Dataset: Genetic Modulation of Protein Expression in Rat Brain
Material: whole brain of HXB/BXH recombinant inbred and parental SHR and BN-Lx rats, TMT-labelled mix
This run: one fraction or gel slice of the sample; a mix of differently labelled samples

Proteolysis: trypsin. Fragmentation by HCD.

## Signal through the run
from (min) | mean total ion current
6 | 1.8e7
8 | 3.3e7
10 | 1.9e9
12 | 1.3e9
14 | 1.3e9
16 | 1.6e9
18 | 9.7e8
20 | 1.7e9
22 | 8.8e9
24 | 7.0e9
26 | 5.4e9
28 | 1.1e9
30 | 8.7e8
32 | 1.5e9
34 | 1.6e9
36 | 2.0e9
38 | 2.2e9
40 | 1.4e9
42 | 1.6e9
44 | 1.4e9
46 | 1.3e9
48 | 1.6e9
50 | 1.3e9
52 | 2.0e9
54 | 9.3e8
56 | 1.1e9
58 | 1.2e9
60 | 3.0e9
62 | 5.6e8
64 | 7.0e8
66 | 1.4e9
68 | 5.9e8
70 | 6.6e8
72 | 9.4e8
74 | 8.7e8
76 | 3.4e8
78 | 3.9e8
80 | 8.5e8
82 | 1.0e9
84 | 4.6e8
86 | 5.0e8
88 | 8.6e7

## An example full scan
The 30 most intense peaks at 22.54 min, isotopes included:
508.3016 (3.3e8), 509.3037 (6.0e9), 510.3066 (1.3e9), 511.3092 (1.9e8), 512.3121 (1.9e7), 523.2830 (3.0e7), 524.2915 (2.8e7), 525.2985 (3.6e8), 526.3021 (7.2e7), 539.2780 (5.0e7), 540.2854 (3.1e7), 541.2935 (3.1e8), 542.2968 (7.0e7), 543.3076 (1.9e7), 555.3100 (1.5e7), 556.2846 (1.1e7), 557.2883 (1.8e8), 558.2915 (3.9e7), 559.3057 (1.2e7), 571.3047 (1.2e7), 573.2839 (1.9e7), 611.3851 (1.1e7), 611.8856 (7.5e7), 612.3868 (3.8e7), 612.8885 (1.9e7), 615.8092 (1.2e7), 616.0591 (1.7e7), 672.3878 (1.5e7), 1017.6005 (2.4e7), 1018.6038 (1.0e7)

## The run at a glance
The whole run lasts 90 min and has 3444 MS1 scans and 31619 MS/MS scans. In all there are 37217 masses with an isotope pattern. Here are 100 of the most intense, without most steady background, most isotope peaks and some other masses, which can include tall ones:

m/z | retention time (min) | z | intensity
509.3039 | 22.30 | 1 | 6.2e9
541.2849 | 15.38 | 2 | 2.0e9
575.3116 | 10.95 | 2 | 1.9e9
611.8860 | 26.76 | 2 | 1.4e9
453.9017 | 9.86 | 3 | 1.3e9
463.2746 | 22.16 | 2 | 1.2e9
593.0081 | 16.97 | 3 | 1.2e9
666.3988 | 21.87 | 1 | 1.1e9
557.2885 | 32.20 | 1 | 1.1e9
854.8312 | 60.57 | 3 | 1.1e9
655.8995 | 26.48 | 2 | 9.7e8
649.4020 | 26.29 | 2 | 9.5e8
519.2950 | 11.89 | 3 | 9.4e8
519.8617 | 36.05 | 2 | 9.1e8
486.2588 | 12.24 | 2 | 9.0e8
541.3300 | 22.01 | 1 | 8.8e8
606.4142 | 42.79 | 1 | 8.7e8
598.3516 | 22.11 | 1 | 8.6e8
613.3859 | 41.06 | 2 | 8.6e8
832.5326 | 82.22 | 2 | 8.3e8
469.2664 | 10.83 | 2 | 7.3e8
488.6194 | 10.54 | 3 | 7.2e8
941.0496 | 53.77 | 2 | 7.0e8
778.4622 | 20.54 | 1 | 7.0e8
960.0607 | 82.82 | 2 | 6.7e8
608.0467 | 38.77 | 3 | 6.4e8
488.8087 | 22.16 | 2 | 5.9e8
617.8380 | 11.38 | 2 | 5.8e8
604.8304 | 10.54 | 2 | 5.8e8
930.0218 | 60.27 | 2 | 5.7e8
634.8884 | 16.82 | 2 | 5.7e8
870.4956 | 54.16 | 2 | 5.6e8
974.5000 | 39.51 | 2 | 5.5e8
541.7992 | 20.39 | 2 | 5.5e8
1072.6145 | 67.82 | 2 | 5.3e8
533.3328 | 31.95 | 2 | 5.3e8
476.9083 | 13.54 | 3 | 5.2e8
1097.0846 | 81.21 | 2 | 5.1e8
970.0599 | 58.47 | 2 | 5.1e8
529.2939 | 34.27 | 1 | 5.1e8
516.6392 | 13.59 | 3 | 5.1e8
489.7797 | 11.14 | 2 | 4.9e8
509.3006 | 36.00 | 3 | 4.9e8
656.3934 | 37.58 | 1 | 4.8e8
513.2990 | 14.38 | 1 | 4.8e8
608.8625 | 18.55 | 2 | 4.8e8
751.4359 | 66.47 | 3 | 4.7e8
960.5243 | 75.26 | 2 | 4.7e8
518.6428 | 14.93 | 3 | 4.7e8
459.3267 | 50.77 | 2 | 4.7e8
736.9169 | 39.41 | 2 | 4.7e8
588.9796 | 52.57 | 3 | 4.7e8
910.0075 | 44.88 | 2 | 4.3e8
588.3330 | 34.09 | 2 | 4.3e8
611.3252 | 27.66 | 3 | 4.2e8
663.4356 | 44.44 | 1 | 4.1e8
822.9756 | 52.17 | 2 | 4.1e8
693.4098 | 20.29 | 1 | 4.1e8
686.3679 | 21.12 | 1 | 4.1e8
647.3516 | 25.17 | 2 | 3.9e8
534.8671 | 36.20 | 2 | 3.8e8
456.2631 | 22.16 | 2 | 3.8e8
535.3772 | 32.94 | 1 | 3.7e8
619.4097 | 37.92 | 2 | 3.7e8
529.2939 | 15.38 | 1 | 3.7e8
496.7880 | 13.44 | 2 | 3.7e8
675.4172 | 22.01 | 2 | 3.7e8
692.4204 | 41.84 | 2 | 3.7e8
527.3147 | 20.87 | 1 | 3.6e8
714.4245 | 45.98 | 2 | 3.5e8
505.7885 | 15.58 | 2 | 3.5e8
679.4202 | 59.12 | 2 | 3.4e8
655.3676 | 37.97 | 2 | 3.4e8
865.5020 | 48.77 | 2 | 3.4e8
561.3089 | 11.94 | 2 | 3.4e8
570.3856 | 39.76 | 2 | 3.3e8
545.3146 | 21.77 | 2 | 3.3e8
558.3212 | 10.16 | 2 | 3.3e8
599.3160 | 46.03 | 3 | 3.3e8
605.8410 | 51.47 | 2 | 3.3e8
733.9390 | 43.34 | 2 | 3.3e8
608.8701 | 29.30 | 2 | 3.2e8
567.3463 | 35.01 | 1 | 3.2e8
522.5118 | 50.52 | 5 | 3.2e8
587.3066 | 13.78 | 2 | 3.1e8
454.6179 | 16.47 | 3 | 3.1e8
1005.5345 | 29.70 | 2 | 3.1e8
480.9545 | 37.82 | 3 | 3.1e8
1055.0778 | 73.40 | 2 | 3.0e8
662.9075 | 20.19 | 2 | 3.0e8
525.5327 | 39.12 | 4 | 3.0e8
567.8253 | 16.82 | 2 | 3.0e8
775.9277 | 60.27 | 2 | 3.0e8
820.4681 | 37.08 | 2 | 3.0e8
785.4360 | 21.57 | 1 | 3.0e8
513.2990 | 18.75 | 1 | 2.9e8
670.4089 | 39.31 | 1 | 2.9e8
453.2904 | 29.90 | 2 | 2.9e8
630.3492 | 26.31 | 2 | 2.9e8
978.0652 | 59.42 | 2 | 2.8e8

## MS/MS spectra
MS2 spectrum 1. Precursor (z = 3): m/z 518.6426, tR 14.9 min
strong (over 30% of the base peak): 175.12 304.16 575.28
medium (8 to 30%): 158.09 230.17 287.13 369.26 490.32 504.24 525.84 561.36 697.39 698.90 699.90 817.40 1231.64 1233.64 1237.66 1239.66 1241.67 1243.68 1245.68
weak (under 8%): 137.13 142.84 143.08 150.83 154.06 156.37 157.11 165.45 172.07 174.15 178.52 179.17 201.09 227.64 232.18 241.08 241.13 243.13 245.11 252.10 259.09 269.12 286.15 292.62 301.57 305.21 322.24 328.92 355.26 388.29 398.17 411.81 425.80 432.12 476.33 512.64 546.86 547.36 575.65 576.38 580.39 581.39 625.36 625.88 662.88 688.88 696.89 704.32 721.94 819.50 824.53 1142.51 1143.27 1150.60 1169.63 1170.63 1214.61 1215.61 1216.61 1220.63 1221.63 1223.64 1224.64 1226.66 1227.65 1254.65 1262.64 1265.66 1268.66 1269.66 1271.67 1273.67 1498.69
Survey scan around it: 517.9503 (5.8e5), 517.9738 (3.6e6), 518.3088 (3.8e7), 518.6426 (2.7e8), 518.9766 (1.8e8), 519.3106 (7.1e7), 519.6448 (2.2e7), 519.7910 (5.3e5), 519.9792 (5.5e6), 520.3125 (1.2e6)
Candidate peptides: {"(+304.21)-K(+304.21)LEAAEER": "99%"}
Source protein: Stathmin-4 (Stmn4, P63043) (or a close relative)
Annotation: 143.08 [int AA], 157.11 [y1-H2O], 158.09 [y1-NH3], 175.12 [y1], 201.09 [int EA], 241.08 [int EE-H2O], 243.13 [int LE], 259.09 [int EE], 286.15 [y2-H2O], 287.13 [y2-NH3], 304.16 [y2], 305.21 [tag ion], 369.26 [b1++], 425.80 [b2++], 490.32 [b3++], 504.24 [y4], 512.64 [precursor-H2O+++], 525.84 [b4++], 561.36 [b5++], 575.28 [y5], 625.88 [b6++], 704.32 [y6], 817.40 [y7]

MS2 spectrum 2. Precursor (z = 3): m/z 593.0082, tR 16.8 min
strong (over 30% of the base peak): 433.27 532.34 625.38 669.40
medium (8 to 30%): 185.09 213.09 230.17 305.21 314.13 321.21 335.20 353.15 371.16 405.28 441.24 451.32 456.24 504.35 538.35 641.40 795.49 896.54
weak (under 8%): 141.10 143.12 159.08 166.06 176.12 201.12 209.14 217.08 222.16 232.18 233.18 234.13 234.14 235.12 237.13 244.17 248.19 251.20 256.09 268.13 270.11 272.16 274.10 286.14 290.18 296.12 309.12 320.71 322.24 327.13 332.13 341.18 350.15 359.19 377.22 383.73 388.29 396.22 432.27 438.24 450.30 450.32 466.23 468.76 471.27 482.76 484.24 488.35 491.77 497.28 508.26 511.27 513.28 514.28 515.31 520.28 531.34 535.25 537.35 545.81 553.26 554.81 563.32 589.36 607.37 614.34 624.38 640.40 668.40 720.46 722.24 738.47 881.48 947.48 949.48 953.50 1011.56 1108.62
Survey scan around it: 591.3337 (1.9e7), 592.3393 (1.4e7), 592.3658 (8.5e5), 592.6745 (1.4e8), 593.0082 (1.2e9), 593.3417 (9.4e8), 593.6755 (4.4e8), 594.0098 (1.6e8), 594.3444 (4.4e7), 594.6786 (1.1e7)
Candidate peptides: {"(+304.21)-QVHPDTGISSK(+304.21)": "99%"}
Source protein: Histone H2B (Hist3h2ba, A6HEW3) (or a close relative)
Annotation: 159.08 [int TG], 185.09 [int PD-CO], 201.12 [int IS], 209.14 [int VH-CO], 213.09 [int PD], 217.08 [int DT], 235.12 [int HP], 237.13 [int VH], 256.09 [int DTG-H2O], 272.16 [int TGI], 274.10 [int DTG], 296.12 [int PDT-H2O], 305.21 [tag ion], 314.13 [int PDT], 335.20 [b3++], 350.15 [int HPD], 359.19 [int TGIS], 371.16 [int PDTG], 383.73 [b4++], 405.28 [a1], 433.27 [b1], 441.24 [b5++], 451.32 [y1], 482.76 [b6-H2O++], 484.24 [int PDTGI], 491.77 [b6++], 497.28 [y7-H2O++], 504.35 [a2], 511.27 [b7-H2O++], 515.31 [b2-NH3], 520.28 [b7++], 532.34 [b2], 538.35 [y2], 545.81 [y8-H2O++], 554.81 [y8++], 607.37 [y3-H2O], 614.34 [y9-H2O++], 625.38 [y3], 641.40 [a3], 669.40 [b3], 720.46 [y4-H2O], 738.47 [y4], 795.49 [y5], 881.48 [b5], 896.54 [y6], 1011.56 [y7], 1108.62 [y8]

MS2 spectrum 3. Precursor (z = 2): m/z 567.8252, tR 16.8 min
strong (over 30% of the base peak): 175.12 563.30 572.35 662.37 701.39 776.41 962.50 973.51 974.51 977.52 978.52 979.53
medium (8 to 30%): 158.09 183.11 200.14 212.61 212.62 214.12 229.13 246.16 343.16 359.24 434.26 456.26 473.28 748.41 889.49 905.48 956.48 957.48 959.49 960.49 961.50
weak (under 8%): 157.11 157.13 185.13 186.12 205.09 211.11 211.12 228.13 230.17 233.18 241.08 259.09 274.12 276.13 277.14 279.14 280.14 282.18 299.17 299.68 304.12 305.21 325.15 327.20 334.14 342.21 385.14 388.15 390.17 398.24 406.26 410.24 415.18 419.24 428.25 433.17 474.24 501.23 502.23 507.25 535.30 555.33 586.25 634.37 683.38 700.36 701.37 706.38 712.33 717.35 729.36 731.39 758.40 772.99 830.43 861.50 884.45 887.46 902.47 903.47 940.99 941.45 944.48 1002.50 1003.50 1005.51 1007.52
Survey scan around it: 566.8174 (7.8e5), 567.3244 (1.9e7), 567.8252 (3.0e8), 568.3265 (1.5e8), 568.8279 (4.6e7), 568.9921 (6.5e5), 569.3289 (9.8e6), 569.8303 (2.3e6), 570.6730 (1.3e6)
Candidate peptides: {"(+304.21)-EEVNIAR": "98%"}
Source protein: Neuronal-specific septin-3 (Septin3, Q9WU34)
Annotation: 157.11 [y1-H2O], 157.13 [int IA-CO], 158.09 [y1-NH3], 175.12 [y1], 185.13 [int IA], 186.12 [int VN-CO], 200.14 [int NI-CO], 214.12 [int VN], 228.13 [int NI], 229.13 [y2-NH3], 246.16 [y2], 299.17 [int NIA], 305.21 [tag ion], 325.15 [int EVN-H2O], 327.20 [int VNI], 342.21 [y3-NH3], 343.16 [int EVN], 359.24 [y3], 398.24 [int VNIA], 406.26 [a1], 434.26 [b1], 456.26 [y4-NH3], 473.28 [y4], 535.30 [a2], 555.33 [y5-NH3], 563.30 [b2], 572.35 [y5], 634.37 [a3], 662.37 [b3], 683.38 [y6-H2O], 701.39 [y6], 748.41 [a4], 758.40 [b4-H2O], 776.41 [b4], 861.50 [a5], 889.49 [b5]

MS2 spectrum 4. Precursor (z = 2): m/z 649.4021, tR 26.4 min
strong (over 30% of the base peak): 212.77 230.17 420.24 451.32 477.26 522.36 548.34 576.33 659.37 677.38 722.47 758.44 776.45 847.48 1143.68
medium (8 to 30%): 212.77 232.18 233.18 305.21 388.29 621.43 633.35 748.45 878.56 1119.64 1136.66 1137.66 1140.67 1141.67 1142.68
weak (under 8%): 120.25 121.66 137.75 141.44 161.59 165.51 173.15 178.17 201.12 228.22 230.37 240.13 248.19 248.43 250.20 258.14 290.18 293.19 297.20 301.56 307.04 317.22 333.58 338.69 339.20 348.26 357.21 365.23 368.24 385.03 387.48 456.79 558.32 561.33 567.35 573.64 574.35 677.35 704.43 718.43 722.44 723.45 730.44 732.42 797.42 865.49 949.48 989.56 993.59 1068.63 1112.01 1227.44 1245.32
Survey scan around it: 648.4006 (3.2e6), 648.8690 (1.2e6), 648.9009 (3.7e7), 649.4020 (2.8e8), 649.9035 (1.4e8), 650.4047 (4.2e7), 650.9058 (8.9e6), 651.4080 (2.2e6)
Candidate peptides: {"(+304.21)-DGVTVAK(+304.21)": "95%"}
Source protein: 60 kDa heat shock protein, mitochondrial (Hspd1, P63039)
Annotation: 201.12 [int VT], 240.13 [int GVT-H2O], 258.14 [int GVT], 305.21 [tag ion], 357.21 [int GVTV], 420.24 [b1], 451.32 [y1], 477.26 [b2], 522.36 [y2], 548.34 [a3], 558.32 [b3-H2O], 576.33 [b3], 621.43 [y3], 659.37 [b4-H2O], 677.38 [b4], 722.47 [y4], 748.45 [a5], 758.44 [b5-H2O], 776.45 [b5], 847.48 [b6], 878.56 [y6]

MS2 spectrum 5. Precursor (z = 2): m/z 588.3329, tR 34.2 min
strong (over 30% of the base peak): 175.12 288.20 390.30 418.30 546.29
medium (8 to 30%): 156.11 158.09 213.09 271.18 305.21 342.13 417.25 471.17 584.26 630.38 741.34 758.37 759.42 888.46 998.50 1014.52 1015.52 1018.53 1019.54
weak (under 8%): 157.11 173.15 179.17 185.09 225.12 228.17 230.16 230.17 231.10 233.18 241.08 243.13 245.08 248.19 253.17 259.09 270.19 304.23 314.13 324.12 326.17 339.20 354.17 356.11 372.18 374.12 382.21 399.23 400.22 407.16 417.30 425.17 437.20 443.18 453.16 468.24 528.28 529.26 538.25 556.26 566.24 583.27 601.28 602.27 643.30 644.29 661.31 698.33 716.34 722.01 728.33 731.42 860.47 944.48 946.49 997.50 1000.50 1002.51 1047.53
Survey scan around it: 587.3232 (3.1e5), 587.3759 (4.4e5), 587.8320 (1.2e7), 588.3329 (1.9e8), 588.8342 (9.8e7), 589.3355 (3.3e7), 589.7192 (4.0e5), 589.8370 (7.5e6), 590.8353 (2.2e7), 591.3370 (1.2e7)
Candidate peptides: {"(+304.21)-IPDEELR": "99%"}
Source protein: Endophilin-A1 (Sh3gl2, O35179) (or a close relative)
Annotation: 157.11 [y1-H2O], 158.09 [y1-NH3], 175.12 [y1], 185.09 [int PD-CO], 213.09 [int PD], 225.12 [int EL-H2O], 231.10 [int EE-CO], 241.08 [int EE-H2O], 243.13 [int EL], 245.08 [int DE], 259.09 [int EE], 270.19 [y2-H2O], 271.18 [y2-NH3], 288.20 [y2], 305.21 [tag ion], 324.12 [int PDE-H2O], 342.13 [int PDE], 354.17 [int EEL-H2O], 356.11 [int DEE-H2O], 372.18 [int EEL], 374.12 [int DEE], 390.30 [a1], 399.23 [y3-H2O], 400.22 [y3-NH3], 417.25 [y3], 418.30 [b1], 471.17 [int PDEE], 528.28 [y4-H2O], 529.26 [y4-NH3], 546.29 [y4], 584.26 [int PDEEL], 630.38 [b3], 643.30 [y5-H2O], 644.29 [y5-NH3], 661.31 [y5], 731.42 [a4], 741.34 [y6-NH3], 758.37 [y6], 759.42 [b4], 860.47 [a5], 888.46 [b5]

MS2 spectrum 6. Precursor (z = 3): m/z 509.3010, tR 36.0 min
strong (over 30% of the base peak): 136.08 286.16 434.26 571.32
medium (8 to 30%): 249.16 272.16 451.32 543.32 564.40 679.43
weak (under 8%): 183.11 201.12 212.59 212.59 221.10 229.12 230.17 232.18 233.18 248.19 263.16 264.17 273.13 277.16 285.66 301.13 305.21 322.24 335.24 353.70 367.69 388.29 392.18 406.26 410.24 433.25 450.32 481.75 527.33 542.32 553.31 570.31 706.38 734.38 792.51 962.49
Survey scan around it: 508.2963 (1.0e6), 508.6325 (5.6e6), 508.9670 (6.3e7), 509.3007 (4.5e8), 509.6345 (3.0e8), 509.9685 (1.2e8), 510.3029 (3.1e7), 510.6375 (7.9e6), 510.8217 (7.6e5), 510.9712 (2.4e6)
Candidate peptides: {"(+304.21)-EHYIDLK(+304.21)": "99%"}
Source protein: Nucleoside diphosphate kinase A (Nme1, Q05982)
Annotation: 136.08 [immonium Y], 201.12 [int ID-CO], 229.12 [int ID], 273.13 [int HY-CO], 277.16 [b2-H2O++], 286.16 [b2++], 301.13 [int HY], 305.21 [tag ion], 367.69 [b3++], 392.18 [int YID], 406.26 [a1], 434.26 [b1], 451.32 [y1], 481.75 [b5++], 543.32 [a2], 553.31 [b2-H2O], 564.40 [y2], 571.32 [b2], 679.43 [y3], 706.38 [a3], 734.38 [b3], 792.51 [y4], 962.49 [b5]

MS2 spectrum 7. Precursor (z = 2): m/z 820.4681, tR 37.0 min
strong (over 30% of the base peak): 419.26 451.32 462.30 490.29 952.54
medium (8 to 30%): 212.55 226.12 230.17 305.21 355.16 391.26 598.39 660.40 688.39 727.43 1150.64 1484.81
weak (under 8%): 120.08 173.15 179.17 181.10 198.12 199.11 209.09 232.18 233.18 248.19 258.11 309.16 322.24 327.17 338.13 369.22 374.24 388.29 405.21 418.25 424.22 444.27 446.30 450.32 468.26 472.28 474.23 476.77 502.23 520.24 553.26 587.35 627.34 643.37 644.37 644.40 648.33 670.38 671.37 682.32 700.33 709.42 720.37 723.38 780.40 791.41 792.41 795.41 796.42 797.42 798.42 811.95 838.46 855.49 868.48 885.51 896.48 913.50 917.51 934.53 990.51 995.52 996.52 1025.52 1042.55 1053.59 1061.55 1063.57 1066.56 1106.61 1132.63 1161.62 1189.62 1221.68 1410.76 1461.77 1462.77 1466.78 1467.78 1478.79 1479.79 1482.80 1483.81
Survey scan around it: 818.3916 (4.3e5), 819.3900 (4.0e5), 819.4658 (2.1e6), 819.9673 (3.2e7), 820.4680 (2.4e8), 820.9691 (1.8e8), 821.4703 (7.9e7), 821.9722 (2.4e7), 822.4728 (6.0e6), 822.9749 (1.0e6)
Candidate peptides: {"(+304.21)-NAPTPQEFK(+304.21)": "99%"}
Source protein: Neural cell adhesion molecule 1 (Ncam1, P13596)
Annotation: 120.08 [immonium F], 181.10 [int PT-H2O], 198.12 [int PQ-CO], 199.11 [int PT], 226.12 [int PQ], 258.11 [int QE], 305.21 [tag ion], 309.16 [int TPQ-H2O], 327.17 [int TPQ], 355.16 [int PQE], 391.26 [a1], 419.26 [b1], 424.22 [int PTPQ], 451.32 [y1], 462.30 [a2], 468.26 [y5-NH3++], 472.28 [b2-H2O], 476.77 [y5++], 490.29 [b2], 502.23 [int PQEF], 553.26 [int PTPQE], 587.35 [b3], 598.39 [y2], 660.40 [a4], 670.38 [b4-H2O], 671.37 [b4-NH3], 688.39 [b4], 700.33 [int PTPQEF], 709.42 [y3-H2O], 727.43 [y3], 811.95 [precursor-NH3++], 838.46 [y4-NH3], 855.49 [y4], 885.51 [a6], 896.48 [b6-NH3], 913.50 [b6], 934.53 [y5-H2O], 952.54 [y5], 1025.52 [b7-NH3], 1042.55 [b7], 1053.59 [y6], 1132.63 [y7-H2O], 1150.64 [y7], 1161.62 [a8], 1189.62 [b8], 1221.68 [y8]

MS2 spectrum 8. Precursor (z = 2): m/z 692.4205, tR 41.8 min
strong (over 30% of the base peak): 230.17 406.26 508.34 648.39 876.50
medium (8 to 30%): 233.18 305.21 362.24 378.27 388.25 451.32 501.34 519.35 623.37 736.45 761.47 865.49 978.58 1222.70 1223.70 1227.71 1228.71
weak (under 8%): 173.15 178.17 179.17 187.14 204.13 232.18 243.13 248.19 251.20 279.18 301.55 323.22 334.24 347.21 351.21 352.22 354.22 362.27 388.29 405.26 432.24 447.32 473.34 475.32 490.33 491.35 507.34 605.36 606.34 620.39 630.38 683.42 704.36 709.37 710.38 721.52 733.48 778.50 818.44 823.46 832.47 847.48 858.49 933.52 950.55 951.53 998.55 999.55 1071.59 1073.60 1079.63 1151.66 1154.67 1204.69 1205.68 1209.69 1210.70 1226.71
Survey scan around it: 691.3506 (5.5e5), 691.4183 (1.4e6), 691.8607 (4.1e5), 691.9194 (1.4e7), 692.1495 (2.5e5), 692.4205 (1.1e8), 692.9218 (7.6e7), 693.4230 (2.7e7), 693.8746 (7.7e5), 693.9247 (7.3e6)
Candidate peptides: {"(+304.21)-TIELDGK(+304.21)": "85%", "(+304.21)-TLEIDGK(+304.21)": "15%"}
Mass alone cannot separate the I and L versions.
Source protein: Ras-related protein Rab-1A (Rab1A, Q6NYB7) (or a close relative)
Annotation for the leading candidate: 243.13 [int IE], 305.21 [tag ion], 378.27 [a1], 406.26 [b1], 451.32 [y1], 490.33 [y2-H2O], 491.35 [a2], 501.34 [b2-H2O], 508.34 [y2], 519.35 [b2], 605.36 [y3-H2O], 606.34 [y3-NH3], 620.39 [a3], 623.37 [y3], 630.38 [b3-H2O], 648.39 [b3], 683.42 [precursor-H2O++], 733.48 [a4], 736.45 [y4], 761.47 [b4], 847.48 [y5-H2O], 858.49 [b5-H2O], 865.49 [y5], 876.50 [b5], 933.52 [b6], 978.58 [y6]

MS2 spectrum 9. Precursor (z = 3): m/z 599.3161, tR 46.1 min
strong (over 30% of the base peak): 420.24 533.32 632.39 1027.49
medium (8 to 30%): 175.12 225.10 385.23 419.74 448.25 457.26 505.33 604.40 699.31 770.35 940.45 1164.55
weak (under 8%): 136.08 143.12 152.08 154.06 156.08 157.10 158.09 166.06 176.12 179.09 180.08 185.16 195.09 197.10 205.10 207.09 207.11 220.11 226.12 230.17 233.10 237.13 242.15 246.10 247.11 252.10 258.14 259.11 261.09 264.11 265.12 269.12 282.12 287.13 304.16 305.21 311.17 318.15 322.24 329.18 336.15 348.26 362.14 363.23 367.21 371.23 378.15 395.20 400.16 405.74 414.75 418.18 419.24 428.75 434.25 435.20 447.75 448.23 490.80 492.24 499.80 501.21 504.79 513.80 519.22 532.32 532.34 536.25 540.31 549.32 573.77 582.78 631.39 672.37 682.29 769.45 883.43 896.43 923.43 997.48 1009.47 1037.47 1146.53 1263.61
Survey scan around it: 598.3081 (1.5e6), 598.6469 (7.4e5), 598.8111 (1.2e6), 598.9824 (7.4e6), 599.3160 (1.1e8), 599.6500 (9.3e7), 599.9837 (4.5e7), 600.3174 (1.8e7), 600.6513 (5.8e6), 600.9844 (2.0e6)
Candidate peptides: {"(+304.21)-DIVHSGLAYTMER": "99%"}
Source protein: Glutamate dehydrogenase 1, mitochondrial (Glud1, P10860)
Annotation: 136.08 [immonium Y], 158.09 [y1-NH3], 175.12 [y1], 197.10 [int HS-CO], 205.10 [int TM-CO], 207.09 [int HS-H2O], 225.10 [int HS], 233.10 [int TM], 237.13 [int VH], 242.15 [int GLA], 247.11 [int YT-H2O], 258.14 [int SGL], 261.09 [int ME], 264.11 [int HSG-H2O], 265.12 [int YT], 282.12 [int HSG], 287.13 [y2-NH3], 304.16 [y2], 305.21 [tag ion], 318.15 [int AYT-H2O], 329.18 [int SGLA], 336.15 [int AYT], 362.14 [int TME], 385.23 [b4++], 395.20 [int HSGL], 418.18 [y3-NH3], 419.74 [b5-H2O++], 420.24 [b1], 428.75 [b5++], 435.20 [y3], 448.25 [b6-H2O++], 457.26 [b6++], 504.79 [b7-H2O++], 505.33 [a2], 513.80 [b7++], 519.22 [y4-NH3], 533.32 [b2], 536.25 [y4], 540.31 [b8-H2O++], 549.32 [b8++], 573.77 [y10-H2O++], 582.78 [y10++], 604.40 [a3], 632.39 [b3], 672.37 [b10-H2O++], 682.29 [y5-NH3], 699.31 [y5], 769.45 [b4], 770.35 [y6], 883.43 [y7], 923.43 [y8-NH3], 940.45 [y8], 1009.47 [y9-H2O], 1027.49 [y9], 1146.53 [y10-H2O], 1164.55 [y10], 1263.61 [y11]

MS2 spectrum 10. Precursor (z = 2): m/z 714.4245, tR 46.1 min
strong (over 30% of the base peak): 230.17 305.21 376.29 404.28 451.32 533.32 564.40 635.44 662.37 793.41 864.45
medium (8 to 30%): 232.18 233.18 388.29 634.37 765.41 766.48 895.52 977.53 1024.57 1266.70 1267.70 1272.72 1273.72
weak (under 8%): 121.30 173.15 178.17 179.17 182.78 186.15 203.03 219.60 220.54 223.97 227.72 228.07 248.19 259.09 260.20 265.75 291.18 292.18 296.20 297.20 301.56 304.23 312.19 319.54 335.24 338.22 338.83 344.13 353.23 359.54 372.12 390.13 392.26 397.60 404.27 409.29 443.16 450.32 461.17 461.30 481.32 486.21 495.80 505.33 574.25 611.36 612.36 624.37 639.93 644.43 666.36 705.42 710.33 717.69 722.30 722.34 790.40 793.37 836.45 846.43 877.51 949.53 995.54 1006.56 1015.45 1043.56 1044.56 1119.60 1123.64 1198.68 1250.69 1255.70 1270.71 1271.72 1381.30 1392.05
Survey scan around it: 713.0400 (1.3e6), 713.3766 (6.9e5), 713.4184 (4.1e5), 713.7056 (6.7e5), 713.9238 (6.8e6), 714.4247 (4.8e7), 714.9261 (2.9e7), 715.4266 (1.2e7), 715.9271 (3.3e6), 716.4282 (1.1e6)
Candidate peptides: {"(+304.21)-VEEMAIK(+304.21)": "70%", "(+304.21)-VEEMALK(+304.21)": "25%"}
Mass alone cannot separate the I and L versions.
Source protein: Neurofilament medium polypeptide (Nefm, P12839)
Annotation for the leading candidate: 259.09 [int EE], 305.21 [tag ion], 372.12 [int EEM-H2O], 376.29 [a1], 390.13 [int EEM], 404.28 [b1], 451.32 [y1], 461.17 [int EEMA], 505.33 [a2], 533.32 [b2], 564.40 [y2], 634.37 [a3], 635.44 [y3], 662.37 [b3], 705.42 [precursor-H2O++], 765.41 [a4], 766.48 [y4], 793.41 [b4], 836.45 [a5], 846.43 [b5-H2O], 864.45 [b5], 877.51 [y5-H2O], 895.52 [y5], 949.53 [a6], 977.53 [b6], 1006.56 [y6-H2O], 1024.57 [y6]

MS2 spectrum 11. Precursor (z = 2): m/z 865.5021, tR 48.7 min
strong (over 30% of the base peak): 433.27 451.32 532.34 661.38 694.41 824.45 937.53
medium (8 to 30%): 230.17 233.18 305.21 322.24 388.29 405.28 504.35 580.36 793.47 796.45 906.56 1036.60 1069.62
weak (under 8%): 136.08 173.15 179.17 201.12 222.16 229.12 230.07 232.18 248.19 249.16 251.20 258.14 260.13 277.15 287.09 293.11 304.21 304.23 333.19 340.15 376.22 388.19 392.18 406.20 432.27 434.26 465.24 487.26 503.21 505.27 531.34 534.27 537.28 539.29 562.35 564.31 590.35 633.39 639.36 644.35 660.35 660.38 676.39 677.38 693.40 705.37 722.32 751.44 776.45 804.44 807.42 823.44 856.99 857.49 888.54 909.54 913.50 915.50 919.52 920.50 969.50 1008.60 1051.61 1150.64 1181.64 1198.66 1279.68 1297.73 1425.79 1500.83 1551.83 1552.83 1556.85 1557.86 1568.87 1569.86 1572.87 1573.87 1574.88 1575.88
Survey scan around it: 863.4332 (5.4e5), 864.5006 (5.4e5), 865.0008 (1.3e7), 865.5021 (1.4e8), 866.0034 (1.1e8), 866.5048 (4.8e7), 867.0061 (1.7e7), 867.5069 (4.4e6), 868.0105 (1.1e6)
Candidate peptides: {"(+304.21)-QVEYLVNEK(+304.21)": "99%"}
Source protein: Aspartate aminotransferase, cytoplasmic (Got1, P13221)
Annotation: 136.08 [immonium Y], 201.12 [int VE-CO], 229.12 [int VE], 249.16 [int YL-CO], 277.15 [int YL], 293.11 [int EY], 305.21 [tag ion], 376.22 [int YLV], 388.19 [int EYL-H2O], 392.18 [int VEY], 405.28 [a1], 406.20 [int EYL], 433.27 [b1], 451.32 [y1], 504.35 [a2], 505.27 [int VEYL], 532.34 [b2], 562.35 [y2-H2O], 580.36 [y2], 633.39 [a3], 644.35 [b3-NH3], 661.38 [b3], 676.39 [y3-H2O], 677.38 [y3-NH3], 694.41 [y3], 776.45 [y4-NH3], 793.47 [y4], 796.45 [a4], 807.42 [b4-NH3], 824.45 [b4], 856.99 [precursor-NH3++], 857.49 [precursor-NH3++ isotope], 888.54 [y5-H2O], 906.56 [y5], 909.54 [a5], 919.52 [b5-H2O], 920.50 [b5-NH3], 937.53 [b5], 1008.60 [a6], 1036.60 [b6], 1051.61 [y6-H2O], 1069.62 [y6], 1150.64 [b7], 1181.64 [y7-NH3], 1198.66 [y7], 1279.68 [b8], 1297.73 [y8]

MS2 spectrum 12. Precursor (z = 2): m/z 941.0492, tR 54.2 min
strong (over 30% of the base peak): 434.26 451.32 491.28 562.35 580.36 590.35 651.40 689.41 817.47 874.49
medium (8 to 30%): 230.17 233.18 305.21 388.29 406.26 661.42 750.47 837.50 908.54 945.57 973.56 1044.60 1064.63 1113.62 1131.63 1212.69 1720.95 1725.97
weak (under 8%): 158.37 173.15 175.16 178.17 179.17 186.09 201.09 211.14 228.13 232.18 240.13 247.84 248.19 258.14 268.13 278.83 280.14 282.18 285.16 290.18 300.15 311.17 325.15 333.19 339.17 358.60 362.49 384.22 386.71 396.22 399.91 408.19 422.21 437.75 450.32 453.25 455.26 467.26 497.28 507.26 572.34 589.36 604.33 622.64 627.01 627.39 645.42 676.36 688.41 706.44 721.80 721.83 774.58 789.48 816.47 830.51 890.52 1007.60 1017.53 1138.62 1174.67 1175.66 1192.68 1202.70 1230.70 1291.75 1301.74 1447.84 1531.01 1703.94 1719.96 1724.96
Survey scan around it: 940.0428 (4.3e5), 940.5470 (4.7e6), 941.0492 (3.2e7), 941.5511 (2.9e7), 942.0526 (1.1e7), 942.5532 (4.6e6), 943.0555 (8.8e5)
Candidate peptides: {"(+304.21)-EGVVQGVASVAEK(+304.21)": "99%"}
Source protein: Beta-synuclein (Sncb, Q63754)
Annotation: 186.09 [int QG], 201.09 [int AE], 228.13 [int VQ], 240.13 [int VAS-H2O], 258.14 [int VAS], 285.16 [int VQG], 300.15 [int VAE], 305.21 [tag ion], 384.22 [int GVVQ], 406.26 [a1], 434.26 [b1], 451.32 [y1], 491.28 [b2], 562.35 [a3], 572.34 [b3-H2O], 580.36 [y2], 590.35 [b3], 651.40 [y3], 661.42 [a4], 689.41 [b4], 750.47 [y4], 789.48 [a5], 817.47 [b5], 837.50 [y5], 874.49 [b6], 890.52 [y6-H2O], 908.54 [y6], 945.57 [a7], 973.56 [b7], 1007.60 [y7], 1044.60 [b8], 1064.63 [y8], 1113.62 [b9-H2O], 1131.63 [b9], 1174.67 [y9-H2O], 1175.66 [y9-NH3], 1192.68 [y9], 1202.70 [a10], 1212.69 [b10-H2O], 1230.70 [b10], 1291.75 [y10], 1301.74 [b11], 1447.84 [y12]

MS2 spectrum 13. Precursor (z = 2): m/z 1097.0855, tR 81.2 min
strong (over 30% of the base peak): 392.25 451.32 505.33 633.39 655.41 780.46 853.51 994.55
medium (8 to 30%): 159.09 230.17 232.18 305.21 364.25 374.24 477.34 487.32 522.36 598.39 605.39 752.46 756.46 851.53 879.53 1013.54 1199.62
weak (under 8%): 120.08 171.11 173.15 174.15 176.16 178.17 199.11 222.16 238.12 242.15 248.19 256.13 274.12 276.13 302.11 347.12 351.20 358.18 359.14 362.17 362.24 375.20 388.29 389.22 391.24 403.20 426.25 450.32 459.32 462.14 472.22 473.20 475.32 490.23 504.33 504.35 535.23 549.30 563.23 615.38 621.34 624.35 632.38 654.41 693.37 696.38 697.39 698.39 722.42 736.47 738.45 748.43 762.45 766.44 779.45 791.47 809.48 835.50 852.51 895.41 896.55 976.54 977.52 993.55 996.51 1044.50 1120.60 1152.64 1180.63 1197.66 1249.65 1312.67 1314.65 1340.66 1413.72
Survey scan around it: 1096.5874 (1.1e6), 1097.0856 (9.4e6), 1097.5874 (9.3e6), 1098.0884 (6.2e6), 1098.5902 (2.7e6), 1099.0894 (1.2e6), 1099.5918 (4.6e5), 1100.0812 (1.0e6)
Candidate peptides: {"(+304.21)-SIQFVDWC(+57.02)PTGFK(+304.21)": "99%"}
Source protein: Tubulin alpha-1B chain (Tuba1b, Q6P9V9) (or a close relative)
Annotation: 120.08 [immonium F], 159.09 [immonium W], 171.11 [int PT-CO], 199.11 [int PT], 238.12 [int PTG-H2O], 242.15 [int IQ], 256.13 [int PTG], 274.12 [int DW-CO], 276.13 [int QF], 302.11 [int DW], 305.21 [tag ion], 347.12 [int WC(+57.02)], 359.14 [int C(+57.02)PT], 362.17 [int FVD], 364.25 [a1], 375.20 [int QFV], 389.22 [int IQF], 392.25 [b1], 403.20 [int PTGF], 451.32 [y1], 462.14 [int DWC(+57.02)], 477.34 [a2], 487.32 [b2-H2O], 490.23 [int QFVD], 505.33 [b2], 598.39 [y2], 605.39 [a3], 615.38 [b3-H2O], 633.39 [b3], 655.41 [y3], 738.45 [y4-H2O], 752.46 [a4], 756.46 [y4], 762.45 [b4-H2O], 780.46 [b4], 835.50 [y5-H2O], 851.53 [a5], 853.51 [y5], 879.53 [b5], 976.54 [b6-H2O], 977.52 [b6-NH3], 994.55 [b6], 996.51 [y6-NH3], 1013.54 [y6], 1152.64 [a7], 1180.63 [b7], 1199.62 [y7], 1312.67 [a8], 1314.65 [y8], 1340.66 [b8], 1413.72 [y9]

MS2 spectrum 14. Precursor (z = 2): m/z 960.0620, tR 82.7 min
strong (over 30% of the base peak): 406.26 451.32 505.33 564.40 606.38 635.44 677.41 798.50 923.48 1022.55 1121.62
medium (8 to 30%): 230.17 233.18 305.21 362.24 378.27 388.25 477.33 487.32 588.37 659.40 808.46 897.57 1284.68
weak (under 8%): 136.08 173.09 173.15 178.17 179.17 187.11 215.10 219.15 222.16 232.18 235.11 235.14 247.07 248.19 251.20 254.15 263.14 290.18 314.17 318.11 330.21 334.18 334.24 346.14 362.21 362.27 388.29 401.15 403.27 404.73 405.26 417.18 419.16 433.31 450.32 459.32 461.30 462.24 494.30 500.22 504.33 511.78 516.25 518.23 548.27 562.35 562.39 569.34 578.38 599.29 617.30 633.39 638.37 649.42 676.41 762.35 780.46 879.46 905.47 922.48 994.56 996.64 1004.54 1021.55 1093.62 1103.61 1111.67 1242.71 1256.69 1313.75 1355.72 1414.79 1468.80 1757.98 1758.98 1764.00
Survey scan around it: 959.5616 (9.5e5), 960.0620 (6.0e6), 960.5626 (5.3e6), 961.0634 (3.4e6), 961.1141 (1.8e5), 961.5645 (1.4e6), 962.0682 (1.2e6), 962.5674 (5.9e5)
Candidate peptides: {"(+304.21)-TVTAMDVVYALK(+304.21)": "99%"}
Source protein: Histone H4 (H4c2, P62804)
Annotation: 136.08 [immonium Y], 173.09 [int TA], 187.11 [int DV-CO], 215.10 [int DV], 235.11 [int YA], 235.14 [int VY-CO], 247.07 [int MD], 263.14 [int VY], 305.21 [tag ion], 314.17 [int DVV], 318.11 [int AMD], 334.18 [int VYA], 346.14 [int MDV], 362.21 [int VVY], 378.27 [a1], 406.26 [b1], 417.18 [int AMDV], 419.16 [int TAMD], 433.31 [y1-H2O], 451.32 [y1], 477.33 [a2], 487.32 [b2-H2O], 505.33 [b2], 564.40 [y2], 578.38 [a3], 588.37 [b3-H2O], 606.38 [b3], 635.44 [y3], 649.42 [a4], 659.40 [b4-H2O], 677.41 [b4], 780.46 [a5], 798.50 [y4], 808.46 [b5], 897.57 [y5], 905.47 [b6-H2O], 923.48 [b6], 994.56 [a7], 996.64 [y6], 1004.54 [b7-H2O], 1022.55 [b7], 1093.62 [a8], 1103.61 [b8-H2O], 1111.67 [y7], 1121.62 [b8], 1242.71 [y8], 1256.69 [a9], 1284.68 [b9], 1313.75 [y9], 1355.72 [b10], 1414.79 [y10], 1468.80 [b11]

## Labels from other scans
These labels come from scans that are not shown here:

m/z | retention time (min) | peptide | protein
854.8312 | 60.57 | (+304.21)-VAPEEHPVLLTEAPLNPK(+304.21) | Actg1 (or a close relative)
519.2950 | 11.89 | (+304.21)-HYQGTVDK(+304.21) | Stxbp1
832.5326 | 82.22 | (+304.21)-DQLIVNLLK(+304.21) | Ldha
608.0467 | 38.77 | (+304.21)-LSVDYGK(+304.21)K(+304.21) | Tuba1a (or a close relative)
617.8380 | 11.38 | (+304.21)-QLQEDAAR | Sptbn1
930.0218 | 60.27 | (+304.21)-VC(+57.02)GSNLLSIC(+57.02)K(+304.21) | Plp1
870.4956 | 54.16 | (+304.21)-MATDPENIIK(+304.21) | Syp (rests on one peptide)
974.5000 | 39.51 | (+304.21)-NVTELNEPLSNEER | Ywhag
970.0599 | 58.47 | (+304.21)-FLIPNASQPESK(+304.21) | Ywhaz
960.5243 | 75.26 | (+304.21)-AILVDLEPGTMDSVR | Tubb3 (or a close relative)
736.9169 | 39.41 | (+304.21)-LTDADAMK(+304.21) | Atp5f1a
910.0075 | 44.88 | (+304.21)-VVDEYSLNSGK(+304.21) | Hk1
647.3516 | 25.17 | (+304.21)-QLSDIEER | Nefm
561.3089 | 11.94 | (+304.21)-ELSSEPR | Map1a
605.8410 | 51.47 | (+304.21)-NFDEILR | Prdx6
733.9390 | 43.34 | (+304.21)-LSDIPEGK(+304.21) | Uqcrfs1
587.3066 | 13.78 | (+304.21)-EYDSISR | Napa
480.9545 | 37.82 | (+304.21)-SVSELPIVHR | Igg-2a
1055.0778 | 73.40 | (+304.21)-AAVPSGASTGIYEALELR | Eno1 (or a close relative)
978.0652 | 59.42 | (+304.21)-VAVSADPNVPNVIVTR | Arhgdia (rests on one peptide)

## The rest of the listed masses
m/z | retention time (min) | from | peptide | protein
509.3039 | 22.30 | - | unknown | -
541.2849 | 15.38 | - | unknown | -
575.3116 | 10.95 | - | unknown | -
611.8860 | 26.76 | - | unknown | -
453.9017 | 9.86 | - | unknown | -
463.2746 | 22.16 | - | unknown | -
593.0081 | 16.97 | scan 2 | (+304.21)-QVHPDTGISSK(+304.21) | Hist3h2ba (or a close relative)
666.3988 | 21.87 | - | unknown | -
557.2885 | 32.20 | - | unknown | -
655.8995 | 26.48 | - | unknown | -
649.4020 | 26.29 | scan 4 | (+304.21)-DGVTVAK(+304.21) | Hspd1
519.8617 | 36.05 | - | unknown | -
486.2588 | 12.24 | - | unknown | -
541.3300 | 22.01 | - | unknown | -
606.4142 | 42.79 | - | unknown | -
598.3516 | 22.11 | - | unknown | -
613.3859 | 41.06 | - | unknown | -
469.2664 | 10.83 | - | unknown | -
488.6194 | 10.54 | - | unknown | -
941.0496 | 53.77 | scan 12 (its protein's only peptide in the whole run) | (+304.21)-EGVVQGVASVAEK(+304.21) | Sncb (rests on one peptide)
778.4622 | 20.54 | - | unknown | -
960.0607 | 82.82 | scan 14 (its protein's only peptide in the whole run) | (+304.21)-TVTAMDVVYALK(+304.21) | H4c2 (rests on one peptide)
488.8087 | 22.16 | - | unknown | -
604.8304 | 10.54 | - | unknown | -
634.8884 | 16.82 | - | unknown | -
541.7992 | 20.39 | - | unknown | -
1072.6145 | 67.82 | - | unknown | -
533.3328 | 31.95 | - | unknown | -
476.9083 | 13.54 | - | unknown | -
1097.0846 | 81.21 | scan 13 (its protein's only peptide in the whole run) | (+304.21)-SIQFVDWC(+57.02)PTGFK(+304.21) | Tuba1b (or a close relative) (rests on one peptide)
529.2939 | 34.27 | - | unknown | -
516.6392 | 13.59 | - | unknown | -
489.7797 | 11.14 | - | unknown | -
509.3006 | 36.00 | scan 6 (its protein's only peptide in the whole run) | (+304.21)-EHYIDLK(+304.21) | Nme1 (rests on one peptide)
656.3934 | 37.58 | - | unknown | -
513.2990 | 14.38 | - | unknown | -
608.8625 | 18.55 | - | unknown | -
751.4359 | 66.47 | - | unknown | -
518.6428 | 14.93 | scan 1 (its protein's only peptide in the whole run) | (+304.21)-K(+304.21)LEAAEER | Stmn4 (or a close relative) (rests on one peptide)
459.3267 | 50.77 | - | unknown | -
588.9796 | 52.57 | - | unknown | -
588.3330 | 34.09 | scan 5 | (+304.21)-IPDEELR | Sh3gl2 (or a close relative)
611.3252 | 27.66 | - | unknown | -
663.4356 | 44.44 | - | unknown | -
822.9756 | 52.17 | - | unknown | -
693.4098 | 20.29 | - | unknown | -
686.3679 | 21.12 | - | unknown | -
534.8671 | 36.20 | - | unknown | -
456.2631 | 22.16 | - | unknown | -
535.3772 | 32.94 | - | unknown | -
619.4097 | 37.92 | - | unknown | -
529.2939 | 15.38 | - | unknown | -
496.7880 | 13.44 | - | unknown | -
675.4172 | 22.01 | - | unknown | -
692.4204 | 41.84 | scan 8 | (+304.21)-TIELDGK(+304.21) | Rab1A (or a close relative)
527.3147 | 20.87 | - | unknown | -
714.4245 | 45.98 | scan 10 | (+304.21)-VEEMAIK(+304.21) (I or L uncertain) | Nefm
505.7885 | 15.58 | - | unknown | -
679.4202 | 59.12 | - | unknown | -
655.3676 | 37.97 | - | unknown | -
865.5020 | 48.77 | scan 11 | (+304.21)-QVEYLVNEK(+304.21) | Got1
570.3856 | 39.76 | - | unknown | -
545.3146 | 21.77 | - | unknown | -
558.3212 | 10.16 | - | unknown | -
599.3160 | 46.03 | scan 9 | (+304.21)-DIVHSGLAYTMER | Glud1
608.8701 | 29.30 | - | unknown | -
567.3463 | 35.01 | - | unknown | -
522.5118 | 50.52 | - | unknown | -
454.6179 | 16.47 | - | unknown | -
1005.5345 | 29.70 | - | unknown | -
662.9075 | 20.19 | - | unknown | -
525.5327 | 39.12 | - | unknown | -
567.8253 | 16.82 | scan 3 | (+304.21)-EEVNIAR | Septin3
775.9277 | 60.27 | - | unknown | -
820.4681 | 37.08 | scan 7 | (+304.21)-NAPTPQEFK(+304.21) | Ncam1
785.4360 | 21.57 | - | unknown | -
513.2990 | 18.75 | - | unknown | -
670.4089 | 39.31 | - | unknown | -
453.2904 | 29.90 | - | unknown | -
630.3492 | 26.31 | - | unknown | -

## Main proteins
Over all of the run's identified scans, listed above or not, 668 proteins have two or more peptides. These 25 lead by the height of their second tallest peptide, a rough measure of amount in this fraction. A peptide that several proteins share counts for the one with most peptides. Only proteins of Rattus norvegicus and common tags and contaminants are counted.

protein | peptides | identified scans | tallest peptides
Neurofilament medium polypeptide (Nefm, P12839) | 5 | 18 | 3.9e8 3.5e8 8.8e7
Tubulin alpha-1A chain (Tuba1a, P68370) (or a close relative) | 8 | 34 | 6.4e8 3.0e8 1.3e7
Aspartate aminotransferase, cytoplasmic (Got1, P13221) | 4 | 14 | 3.4e8 2.2e8 1.6e8
Sodium/potassium-transporting ATPase subunit alpha-1 (Atp1a1, P06685) | 7 | 39 | 2.3e8 2.1e8 2.6e7
L-lactate dehydrogenase A chain (Ldha, P04642) | 5 | 13 | 8.3e8 2.1e8 1.1e8
Malate dehydrogenase, cytoplasmic (Mdh1, O88989) | 4 | 11 | 4.1e8 2.1e8 3.6e7
Spectrin alpha chain, non-erythrocytic 1 (Sptan1, P16086) | 25 | 72 | 6.8e8 1.2e8 1.1e8
Tubulin beta-3 chain (Tubb3, Q4QRB4) | 7 | 60 | 4.7e8 1.1e8 4.5e6
Neural cell adhesion molecule 1 (Ncam1, P13596) | 5 | 14 | 3.0e8 1.1e8 5.5e7
Microtubule-associated protein 1B (Map1b, P15205) | 10 | 19 | 1.8e8 9.5e7 5.7e7
Microtubule-associated protein 1A (Map1a, P34926) | 4 | 11 | 3.4e8 9.3e7 1.1e7
Plasma membrane calcium-transporting ATPase 1 (Atp2b1, P11505) | 3 | 5 | 1.2e8 9.2e7 7.9e5
Alpha-enolase (Eno1, P04764) | 8 | 46 | 3.0e8 8.8e7 1.5e7
Cytoplasmic dynein 1 heavy chain 1 (Dync1h1, P38650) | 14 | 24 | 9.4e7 8.2e7 5.0e7
Alpha-soluble NSF attachment protein (Napa, P54921) | 2 | 10 | 3.1e8 7.7e7
Profilin-2 (Pfn2, Q9EPC6) | 3 | 6 | 1.3e8 7.5e7 1.4e6
Microtubule-associated protein 2 (Map2, P15146) | 8 | 14 | 2.2e8 7.4e7 4.3e7
Plasma membrane calcium-transporting ATPase 3 (Atp2b3, Q64568) | 4 | 14 | 2.6e8 7.2e7 5.1e7
Glutaminase kidney isoform, mitochondrial (Gls, P13264) | 4 | 8 | 8.0e7 6.9e7 2.2e6
Spectrin beta chain, non-erythrocytic 2 (Sptbn2, Q9QWN8) | 15 | 26 | 7.4e7 6.6e7 5.8e7
Ubiquitin-like modifier-activating enzyme 1 (Uba1, Q5U300) | 2 | 6 | 9.9e7 6.6e7
Synaptic vesicle glycoprotein 2A (Sv2a, Q02563) | 2 | 3 | 1.0e8 6.3e7
Dynamin-like GTPase OPA1, mitochondrial (Opa1, Q2TA68) | 5 | 14 | 9.1e7 6.2e7 3.5e7
Ras-related protein Rab-1A (Rab1A, Q6NYB7) (or a close relative) | 2 | 6 | 3.7e8 6.2e7
Pyruvate kinase PKM (Pkm, P11980) | 4 | 19 | 2.5e8 5.6e7 7.7e6